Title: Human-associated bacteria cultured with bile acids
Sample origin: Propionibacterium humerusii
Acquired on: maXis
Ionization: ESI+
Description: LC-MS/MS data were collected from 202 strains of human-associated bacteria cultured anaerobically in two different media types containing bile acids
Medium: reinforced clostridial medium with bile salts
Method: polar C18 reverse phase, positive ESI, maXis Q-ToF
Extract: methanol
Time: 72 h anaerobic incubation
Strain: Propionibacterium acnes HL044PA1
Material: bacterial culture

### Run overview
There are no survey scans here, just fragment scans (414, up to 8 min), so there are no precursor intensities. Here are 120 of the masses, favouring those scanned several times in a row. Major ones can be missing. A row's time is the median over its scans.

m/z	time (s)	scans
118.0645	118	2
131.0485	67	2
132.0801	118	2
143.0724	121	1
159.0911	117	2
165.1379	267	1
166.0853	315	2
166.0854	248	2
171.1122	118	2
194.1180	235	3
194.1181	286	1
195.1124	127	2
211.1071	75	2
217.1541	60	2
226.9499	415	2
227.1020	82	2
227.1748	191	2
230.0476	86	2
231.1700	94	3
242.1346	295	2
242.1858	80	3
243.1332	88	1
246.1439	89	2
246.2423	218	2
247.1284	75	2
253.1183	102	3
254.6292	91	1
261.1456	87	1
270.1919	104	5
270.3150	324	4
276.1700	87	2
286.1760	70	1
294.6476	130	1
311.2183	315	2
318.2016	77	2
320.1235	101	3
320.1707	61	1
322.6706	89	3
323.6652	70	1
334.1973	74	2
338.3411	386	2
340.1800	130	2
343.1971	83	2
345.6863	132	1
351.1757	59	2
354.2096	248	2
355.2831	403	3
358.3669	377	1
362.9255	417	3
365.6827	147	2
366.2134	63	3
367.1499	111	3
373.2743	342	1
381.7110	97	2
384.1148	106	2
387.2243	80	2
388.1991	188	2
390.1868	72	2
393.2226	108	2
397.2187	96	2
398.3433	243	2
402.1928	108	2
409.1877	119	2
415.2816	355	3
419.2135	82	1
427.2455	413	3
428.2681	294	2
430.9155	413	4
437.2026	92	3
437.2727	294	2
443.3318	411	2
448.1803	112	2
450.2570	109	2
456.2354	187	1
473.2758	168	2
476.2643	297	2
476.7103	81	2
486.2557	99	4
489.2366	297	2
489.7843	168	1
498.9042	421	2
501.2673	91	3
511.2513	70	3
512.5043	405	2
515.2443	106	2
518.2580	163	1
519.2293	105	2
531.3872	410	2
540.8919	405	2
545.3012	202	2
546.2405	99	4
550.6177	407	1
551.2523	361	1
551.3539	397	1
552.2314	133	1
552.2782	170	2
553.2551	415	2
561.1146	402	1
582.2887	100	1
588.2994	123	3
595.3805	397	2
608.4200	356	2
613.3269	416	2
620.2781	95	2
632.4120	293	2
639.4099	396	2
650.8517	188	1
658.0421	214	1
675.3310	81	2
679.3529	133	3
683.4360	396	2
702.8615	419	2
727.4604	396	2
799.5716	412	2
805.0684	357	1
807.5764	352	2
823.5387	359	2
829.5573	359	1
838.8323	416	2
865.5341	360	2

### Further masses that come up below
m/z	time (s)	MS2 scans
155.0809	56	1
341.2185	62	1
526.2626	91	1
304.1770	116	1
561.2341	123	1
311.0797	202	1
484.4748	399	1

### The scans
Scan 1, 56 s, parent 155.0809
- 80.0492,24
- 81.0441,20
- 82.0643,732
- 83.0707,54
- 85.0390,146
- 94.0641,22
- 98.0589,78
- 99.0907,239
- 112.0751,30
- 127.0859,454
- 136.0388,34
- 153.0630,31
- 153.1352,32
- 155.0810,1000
Assigned ions: 127.0859 C6H11N2O+, 82.0643 C5H8N+. Likely Cyclo-prolylglycine, O=C1NCC(=O)N2CCCC12 or a close isomer (C7H10N2O2, [M+H]+). Class: Carboxylic acids and derivatives.

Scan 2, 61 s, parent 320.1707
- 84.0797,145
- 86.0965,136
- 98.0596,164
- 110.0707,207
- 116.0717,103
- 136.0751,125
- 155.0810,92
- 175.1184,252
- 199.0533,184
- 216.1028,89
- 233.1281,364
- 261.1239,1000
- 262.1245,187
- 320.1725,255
Tentatively N=C(N)NCCCC1NC(=O)C(Cc2ccc(O)cc2)NC1=O or a related isomer (C15H21N5O3, [M+H]+).

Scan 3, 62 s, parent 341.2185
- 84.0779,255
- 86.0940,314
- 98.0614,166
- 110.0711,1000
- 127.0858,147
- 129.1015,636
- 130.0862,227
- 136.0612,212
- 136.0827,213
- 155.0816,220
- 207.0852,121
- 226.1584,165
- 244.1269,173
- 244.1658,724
Assigned product ions: 244.1658 C11H22N3O3+, 130.0862 C6H12NO2+, 129.1015 C6H13N2O+, 110.0711 C5H8N3+. Tentatively prolylprolyllysine, NCCCCC(NC(=O)C1CCCN1C(=O)C1CCCN1)C(=O)O or a related isomer (C16H28N4O4, [M+H]+).
Chance of each structure for C16H28N4O4 [M+H]+:
0.23 prolylprolyllysine, NCCCCC(NC(=O)C1CCCN1C(=O)C1CCCN1)C(=O)O
0.77 none of these

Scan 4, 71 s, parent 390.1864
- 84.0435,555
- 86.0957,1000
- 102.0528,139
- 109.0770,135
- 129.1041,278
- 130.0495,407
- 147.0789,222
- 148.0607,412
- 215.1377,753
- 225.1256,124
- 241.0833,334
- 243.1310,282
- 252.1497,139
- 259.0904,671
Tentatively Glu-Leu-Glu, CC(C)CC(NC(=O)C(N)CCC(=O)O)C(=O)NC(CCC(=O)O)C(=O)O or a related isomer (C16H27N3O8, [M+H]+). This scan alone may not settle the call.

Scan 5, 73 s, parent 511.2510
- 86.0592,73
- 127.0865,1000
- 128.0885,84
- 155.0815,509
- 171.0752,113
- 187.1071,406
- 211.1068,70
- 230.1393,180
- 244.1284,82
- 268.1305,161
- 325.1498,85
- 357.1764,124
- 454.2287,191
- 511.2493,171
Tentatively CC(NC(=O)C1CCCN1C(=O)CNC(=O)C1CC(O)CN1C(=O)C1CCCN1C(=O)CN)C(=O)O or a related isomer (C22H34N6O8, [M+H]+).

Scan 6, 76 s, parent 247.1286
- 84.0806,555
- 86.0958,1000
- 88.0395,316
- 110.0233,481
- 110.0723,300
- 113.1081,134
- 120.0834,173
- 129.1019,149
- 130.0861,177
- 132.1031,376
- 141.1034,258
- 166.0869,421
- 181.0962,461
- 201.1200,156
Likely aspartylleucine, CC(C)CC(NC(=O)C(N)CC(=O)O)C(=O)O or a close isomer (C10H18N2O5, [M+H]+).
Chance of each structure for C10H18N2O5 [M+H]+:
0.36 aspartylleucine, CC(C)CC(NC(=O)C(N)CC(=O)O)C(=O)O
0.04 Asp-Ile, CCC(C)C(NC(=O)C(N)CC(=O)O)C(=O)O
0.60 none of these

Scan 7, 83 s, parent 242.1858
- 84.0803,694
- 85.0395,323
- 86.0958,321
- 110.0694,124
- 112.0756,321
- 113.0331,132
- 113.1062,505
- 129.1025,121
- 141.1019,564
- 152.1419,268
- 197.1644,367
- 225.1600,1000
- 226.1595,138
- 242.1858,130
C12H24N3O2+; most likely C12H23N3O2 as [M+H]+. No structure assigned. Class: Carboxylic acids and derivatives.
Chance of each structure for C12H23N3O2 [M+H]+:
0.27 3-(4-aminobutyl)-6-(2-methylpropyl)piperazine-2,5-dione, CC(C)CC1NC(=O)C(CCCCN)NC1=O
0.08 3-(4-aminobutyl)-6-[(2S)-butan-2-yl]piperazine-2,5-dione, CCC(C)C1NC(=O)C(CCCCN)NC1=O (in silico)
0.65 none of these

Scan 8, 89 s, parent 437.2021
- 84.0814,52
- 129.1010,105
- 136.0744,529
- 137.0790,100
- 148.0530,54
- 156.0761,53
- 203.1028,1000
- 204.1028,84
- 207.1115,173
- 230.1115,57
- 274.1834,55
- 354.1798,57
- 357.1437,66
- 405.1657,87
C20H29N4O7+; most likely C20H28N4O7 as [M+H]+. No structure assigned.

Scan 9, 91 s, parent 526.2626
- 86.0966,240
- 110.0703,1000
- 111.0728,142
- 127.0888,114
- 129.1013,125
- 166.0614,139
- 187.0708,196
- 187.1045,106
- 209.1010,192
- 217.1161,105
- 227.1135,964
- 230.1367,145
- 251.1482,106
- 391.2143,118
Tentatively CC(C)CC(NC(=O)CNC(=O)C(N)CCC(=O)O)C(=O)NC(Cc1cnc[nH]1)C(=O)NC(C)C(=O)O or a related isomer (C22H35N7O8, [M+H]+). Class: Polypeptides.
Chance of each structure for C22H35N7O8 [M+H]+:
0.12 CC(C)CC(NC(=O)CNC(=O)C(N)CCC(=O)O)C(=O)NC(Cc1cnc[nH]1)C(=O)NC(C)C(=O)O
0.88 none of these

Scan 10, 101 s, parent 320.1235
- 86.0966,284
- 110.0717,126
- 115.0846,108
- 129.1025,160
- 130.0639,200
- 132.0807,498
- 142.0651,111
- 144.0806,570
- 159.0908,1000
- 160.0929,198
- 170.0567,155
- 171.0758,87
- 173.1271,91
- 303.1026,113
Likely Tryptophyl-Aspartate, NC(Cc1c[nH]c2ccccc12)C(=O)NC(CC(=O)O)C(=O)O or a close isomer (C15H17N3O5, [M+H]+).

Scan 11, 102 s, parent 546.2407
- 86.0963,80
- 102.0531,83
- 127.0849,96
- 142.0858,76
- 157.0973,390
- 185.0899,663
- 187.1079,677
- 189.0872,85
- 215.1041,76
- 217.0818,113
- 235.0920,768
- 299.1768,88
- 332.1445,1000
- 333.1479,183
C22H36N5O11+; most likely C22H35N5O11 as [M+H]+. No structure assigned. Class: Polypeptides.
Chance of each structure for C22H35N5O11 [M+H]+:
0.22 CC(C)C(NC(=O)C(N)CC(=O)O)C(=O)N1CCCC1C(=O)NC(CO)C(=O)NC(CCC(=O)O)C(=O)O (in silico)
0.78 none of these

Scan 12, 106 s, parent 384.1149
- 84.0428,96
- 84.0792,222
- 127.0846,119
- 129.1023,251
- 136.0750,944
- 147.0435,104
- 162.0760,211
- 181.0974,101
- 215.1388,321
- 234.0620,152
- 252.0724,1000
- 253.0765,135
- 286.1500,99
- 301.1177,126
Assigned product ions: 162.0760 C6H12NO4+, 136.0750 C8H10NO+, 129.1023 C6H13N2O+. [M+H]+ of C14H17N5O8, probably S-N6-succinyladenosine, O=C(O)CC(Nc1ncnc2c1ncn2C1OC(CO)C(O)C1O)C(=O)O. Class: Purine nucleosides.
Chance of each structure for C14H17N5O8 [M+H]+:
0.79 S-N6-succinyladenosine, O=C(O)CC(Nc1ncnc2c1ncn2C1OC(CO)C(O)C1O)C(=O)O
0.21 none of these

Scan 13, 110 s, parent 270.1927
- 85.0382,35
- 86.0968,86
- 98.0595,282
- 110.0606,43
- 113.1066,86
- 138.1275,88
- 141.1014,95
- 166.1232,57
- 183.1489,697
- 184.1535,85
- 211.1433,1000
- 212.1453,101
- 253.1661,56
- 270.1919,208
Fragment formulas: 211.1433 C11H19N2O2+, 183.1489 C10H19N2O+. C12H24N5O2+; most likely C12H23N5O2 as [M+H]+. No structure assigned. Class: Carboxylic acids and derivatives.
Chance of each structure for C12H23N5O2 [M+H]+:
0.44 cyclo(L-Leu-Arg), CC(C)CC1NC(=O)C(CCCNC(=N)N)NC1=O
0.07 CCC(C)C1NC(=O)C(CCCNC(=N)N)NC1=O (in silico)
0.49 none of these

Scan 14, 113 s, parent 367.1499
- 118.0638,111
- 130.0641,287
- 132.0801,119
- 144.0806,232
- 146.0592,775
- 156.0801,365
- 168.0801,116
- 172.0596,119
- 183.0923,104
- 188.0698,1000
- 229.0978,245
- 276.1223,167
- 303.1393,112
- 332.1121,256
Fragment formulas: 188.0698 C11H10NO2+, 156.0801 C11H10N+, 146.0592 C9H8NO+. Tentative: 1-beta-D-Glucopyranosyl-L-tryptophan (C17H22N2O7, [M+H]+), NC(Cc1cn(C2OC(CO)C(O)C(O)C2O)c2ccccc12)C(=O)O, or a close isomer.

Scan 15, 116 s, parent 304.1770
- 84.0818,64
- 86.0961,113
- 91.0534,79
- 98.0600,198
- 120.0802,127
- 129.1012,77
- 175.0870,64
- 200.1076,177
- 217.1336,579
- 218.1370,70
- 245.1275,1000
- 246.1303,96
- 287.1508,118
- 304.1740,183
Fragments: 287.1508 C15H19N4O2+, 245.1275 C14H17N2O2+, 217.1336 C13H17N2O+, 200.1076 C13H14NO+, 98.0600 C5H8NO+, 86.0961 C5H12N+. Likely N=C(N)NCCCC1NC(=O)C(Cc2ccccc2)NC1=O or a close isomer (C15H21N5O2, [M+H]+). Class: Carboxylic acids and derivatives.

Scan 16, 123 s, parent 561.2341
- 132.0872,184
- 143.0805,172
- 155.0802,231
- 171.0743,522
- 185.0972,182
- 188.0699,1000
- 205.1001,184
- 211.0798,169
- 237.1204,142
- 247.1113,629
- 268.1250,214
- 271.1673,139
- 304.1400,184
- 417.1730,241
Tentatively phosphoramidon, CC(C)CC(NP(=O)(O)OC1OC(C)C(O)C(O)C1O)C(=O)NC(Cc1c[nH]c2ccccc12)C(=O)O or a related isomer (C23H34N3O10P, [M+NH4]+). This scan alone may not settle the call.

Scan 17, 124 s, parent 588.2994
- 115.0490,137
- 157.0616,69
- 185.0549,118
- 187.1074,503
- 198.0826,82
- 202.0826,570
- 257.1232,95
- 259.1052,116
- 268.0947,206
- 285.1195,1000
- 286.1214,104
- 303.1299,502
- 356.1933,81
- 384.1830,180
C24H42N7O10+; most likely C24H41N7O10 as [M+H]+. No structure assigned.

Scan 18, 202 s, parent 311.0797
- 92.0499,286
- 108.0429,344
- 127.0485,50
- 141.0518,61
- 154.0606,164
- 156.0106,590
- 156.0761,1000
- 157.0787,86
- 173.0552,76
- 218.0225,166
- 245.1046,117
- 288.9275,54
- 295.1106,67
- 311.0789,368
Putatively Sulfadimethoxine (C12H14N4O4S, [M+H]+): Nc1ccc(S(=O)(=O)Nc2cc(OC)nc(OC)n2)cc1 Could also be Sulfadoxine (COc1ncnc(NS(=O)(=O)c2ccc(N)cc2)c1OC).

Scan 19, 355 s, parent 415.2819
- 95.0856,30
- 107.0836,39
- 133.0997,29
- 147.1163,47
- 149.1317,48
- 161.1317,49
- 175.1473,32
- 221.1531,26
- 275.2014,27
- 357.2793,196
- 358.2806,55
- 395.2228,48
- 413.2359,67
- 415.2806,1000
Assigned product ions: 357.2793 C24H37O2+, 175.1473 C13H19+, 161.1317 C12H17+, 149.1317 C11H17+, 147.1163 C11H15+, 95.0856 C7H11+. [M+Na]+ of C24H40O4: ChenoDeoxyCholic acid, CC(CCC(=O)O)C1CCC2C3C(O)CC4CC(O)CCC4(C)C3CCC12C, or an isomer much like it.

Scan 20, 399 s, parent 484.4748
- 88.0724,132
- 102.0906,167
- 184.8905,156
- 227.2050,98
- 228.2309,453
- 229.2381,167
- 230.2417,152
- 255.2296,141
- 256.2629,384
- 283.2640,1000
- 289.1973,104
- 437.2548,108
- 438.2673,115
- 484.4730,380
A weak lead: Cer 30:0;O2, C30H61NO3, [M+H]+. This scan alone may not settle the call.

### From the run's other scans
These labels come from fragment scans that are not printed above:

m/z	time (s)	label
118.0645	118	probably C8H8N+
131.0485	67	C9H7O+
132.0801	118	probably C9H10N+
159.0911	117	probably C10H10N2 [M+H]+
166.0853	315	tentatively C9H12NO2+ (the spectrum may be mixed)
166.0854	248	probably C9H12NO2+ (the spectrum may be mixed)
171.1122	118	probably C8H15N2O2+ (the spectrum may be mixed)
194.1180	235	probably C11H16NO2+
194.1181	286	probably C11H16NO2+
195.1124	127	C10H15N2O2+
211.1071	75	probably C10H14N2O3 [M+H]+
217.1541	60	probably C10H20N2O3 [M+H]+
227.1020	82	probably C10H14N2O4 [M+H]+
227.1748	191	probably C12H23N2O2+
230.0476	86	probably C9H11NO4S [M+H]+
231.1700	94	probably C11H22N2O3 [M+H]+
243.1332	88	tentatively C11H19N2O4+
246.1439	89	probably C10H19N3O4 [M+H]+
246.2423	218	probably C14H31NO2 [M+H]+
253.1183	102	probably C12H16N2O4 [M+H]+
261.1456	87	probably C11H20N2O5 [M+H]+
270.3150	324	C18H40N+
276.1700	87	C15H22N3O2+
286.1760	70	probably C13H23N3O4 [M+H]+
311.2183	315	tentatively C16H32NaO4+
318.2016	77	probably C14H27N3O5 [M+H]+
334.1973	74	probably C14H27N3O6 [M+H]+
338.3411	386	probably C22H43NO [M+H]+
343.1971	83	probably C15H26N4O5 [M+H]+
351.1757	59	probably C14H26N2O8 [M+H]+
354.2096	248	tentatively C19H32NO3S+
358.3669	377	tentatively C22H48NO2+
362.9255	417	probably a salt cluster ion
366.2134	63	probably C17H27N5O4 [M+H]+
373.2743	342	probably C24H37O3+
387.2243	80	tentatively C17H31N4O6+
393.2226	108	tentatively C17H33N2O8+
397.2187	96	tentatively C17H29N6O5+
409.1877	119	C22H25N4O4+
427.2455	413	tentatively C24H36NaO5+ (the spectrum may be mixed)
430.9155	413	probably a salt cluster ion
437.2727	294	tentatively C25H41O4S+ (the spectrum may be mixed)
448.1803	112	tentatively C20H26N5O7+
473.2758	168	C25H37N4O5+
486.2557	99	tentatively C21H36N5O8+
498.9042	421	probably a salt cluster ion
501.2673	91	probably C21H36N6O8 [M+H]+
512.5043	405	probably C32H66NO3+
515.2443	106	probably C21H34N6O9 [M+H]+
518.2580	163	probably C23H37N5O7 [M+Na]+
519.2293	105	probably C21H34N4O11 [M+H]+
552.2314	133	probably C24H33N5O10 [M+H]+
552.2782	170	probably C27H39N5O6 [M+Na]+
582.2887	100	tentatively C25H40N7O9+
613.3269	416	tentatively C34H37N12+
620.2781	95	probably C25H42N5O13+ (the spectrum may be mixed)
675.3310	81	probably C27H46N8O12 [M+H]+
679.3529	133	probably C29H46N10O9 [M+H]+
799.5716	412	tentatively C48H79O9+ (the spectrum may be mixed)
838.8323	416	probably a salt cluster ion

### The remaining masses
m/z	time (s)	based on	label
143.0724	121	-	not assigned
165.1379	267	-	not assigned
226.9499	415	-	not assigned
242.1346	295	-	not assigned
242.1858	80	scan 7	probably C12H23N3O2 [M+H]+
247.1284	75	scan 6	likely aspartylleucine or an isomer, C10H18N2O5 [M+H]+
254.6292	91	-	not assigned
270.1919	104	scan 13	probably C12H23N5O2 [M+H]+
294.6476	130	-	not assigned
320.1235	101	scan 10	likely Tryptophyl-Aspartate or an isomer, C15H17N3O5 [M+H]+
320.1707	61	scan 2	tentatively N=C(N)NCCCC1NC(=O)C(Cc2ccc(O)cc2)NC1=O or an isomer, C15H21N5O3 [M+H]+
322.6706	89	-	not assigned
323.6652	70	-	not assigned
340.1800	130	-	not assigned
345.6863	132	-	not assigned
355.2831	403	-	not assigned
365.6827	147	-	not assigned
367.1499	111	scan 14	tentatively 1-beta-D-Glucopyranosyl-L-tryptophan or an isomer, C17H22N2O7 [M+H]+
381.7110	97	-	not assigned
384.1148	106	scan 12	likely S-N6-succinyladenosine, C14H17N5O8 [M+H]+
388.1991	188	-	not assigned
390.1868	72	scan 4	tentatively Glu-Leu-Glu or an isomer, C16H27N3O8 [M+H]+
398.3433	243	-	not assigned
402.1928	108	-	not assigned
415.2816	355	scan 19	ChenoDeoxyCholic acid or an isomer, C24H40O4 [M+Na]+
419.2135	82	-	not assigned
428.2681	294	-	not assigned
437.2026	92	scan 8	probably C20H28N4O7 [M+H]+
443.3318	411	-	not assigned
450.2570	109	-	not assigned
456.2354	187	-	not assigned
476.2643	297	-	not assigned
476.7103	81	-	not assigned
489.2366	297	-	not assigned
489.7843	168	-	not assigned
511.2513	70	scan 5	tentatively CC(NC(=O)C1CCCN1C(=O)CNC(=O)C1CC(O)CN1C(=O)C1CCCN1C(=O)CN)C(=O)O or an isomer, C22H34N6O8 [M+H]+
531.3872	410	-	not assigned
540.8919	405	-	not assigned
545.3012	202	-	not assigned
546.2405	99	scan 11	probably C22H35N5O11 [M+H]+
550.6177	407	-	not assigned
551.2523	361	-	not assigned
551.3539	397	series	likely an ethoxylated polymer, in a series with steps of C2H4O
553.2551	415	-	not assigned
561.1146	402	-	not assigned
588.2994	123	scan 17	probably C24H41N7O10 [M+H]+
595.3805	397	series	likely an ethoxylated polymer, in a series with steps of C2H4O
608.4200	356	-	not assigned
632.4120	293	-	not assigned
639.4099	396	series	likely an ethoxylated polymer, in a series with steps of C2H4O
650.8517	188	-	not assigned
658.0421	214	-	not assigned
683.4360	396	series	likely an ethoxylated polymer, in a series with steps of C2H4O
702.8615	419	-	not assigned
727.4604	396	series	likely an ethoxylated polymer, in a series with steps of C2H4O
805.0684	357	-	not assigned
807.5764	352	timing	probably [2M+Na]+ of the molecule that gives 415.2816 (ChenoDeoxyCholic acid or an isomer)
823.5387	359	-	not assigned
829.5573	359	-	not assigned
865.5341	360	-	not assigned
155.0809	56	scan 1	likely Cyclo-prolylglycine or an isomer, C7H10N2O2 [M+H]+
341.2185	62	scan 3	tentatively prolylprolyllysine or an isomer, C16H28N4O4 [M+H]+
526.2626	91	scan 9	tentatively CC(C)CC(NC(=O)CNC(=O)C(N)CCC(=O)O)C(=O)NC(Cc1cnc[nH]1)C(=O)NC(C)C(=O)O or an isomer, C22H35N7O8 [M+H]+
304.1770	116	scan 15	likely N=C(N)NCCCC1NC(=O)C(Cc2ccccc2)NC1=O or an isomer, C15H21N5O2 [M+H]+
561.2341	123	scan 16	tentatively phosphoramidon or an isomer, C23H34N3O10P [M+NH4]+
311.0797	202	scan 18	putatively Sulfadimethoxine or an isomer, C12H14N4O4S [M+H]+, often an added standard
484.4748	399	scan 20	tentatively Cer 30:0;O2, C30H61NO3 [M+H]+

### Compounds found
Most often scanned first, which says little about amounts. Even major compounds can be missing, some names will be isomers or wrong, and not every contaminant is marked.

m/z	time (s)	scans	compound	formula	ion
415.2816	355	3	ChenoDeoxyCholic acid or an isomer	C24H40O4	[M+Na]+
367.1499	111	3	tentatively 1-beta-D-Glucopyranosyl-L-tryptophan or an isomer	C17H22N2O7	[M+H]+
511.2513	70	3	tentatively CC(NC(=O)C1CCCN1C(=O)CNC(=O)C1CC(O)CN1C(=O)C1CCCN1C(=O)CN)C(=O)O or an isomer	C22H34N6O8	[M+H]+
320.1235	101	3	likely Tryptophyl-Aspartate or an isomer	C15H17N3O5	[M+H]+
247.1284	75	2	likely aspartylleucine or an isomer	C10H18N2O5	[M+H]+
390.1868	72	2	tentatively Glu-Leu-Glu or an isomer	C16H27N3O8	[M+H]+
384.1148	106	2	likely S-N6-succinyladenosine	C14H17N5O8	[M+H]+
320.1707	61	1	tentatively N=C(N)NCCCC1NC(=O)C(Cc2ccc(O)cc2)NC1=O or an isomer	C15H21N5O3	[M+H]+
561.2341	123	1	tentatively phosphoramidon or an isomer	C23H34N3O10P	[M+NH4]+
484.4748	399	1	tentatively Cer 30:0;O2	C30H61NO3	[M+H]+
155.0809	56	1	likely Cyclo-prolylglycine or an isomer	C7H10N2O2	[M+H]+
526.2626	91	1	tentatively CC(C)CC(NC(=O)CNC(=O)C(N)CCC(=O)O)C(=O)NC(Cc1cnc[nH]1)C(=O)NC(C)C(=O)O or an isomer	C22H35N7O8	[M+H]+
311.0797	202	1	putatively Sulfadimethoxine or an isomer, often an added standard	C12H14N4O4S	[M+H]+
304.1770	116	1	likely N=C(N)NCCCC1NC(=O)C(Cc2ccccc2)NC1=O or an isomer	C15H21N5O2	[M+H]+
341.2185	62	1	tentatively prolylprolyllysine or an isomer	C16H28N4O4	[M+H]+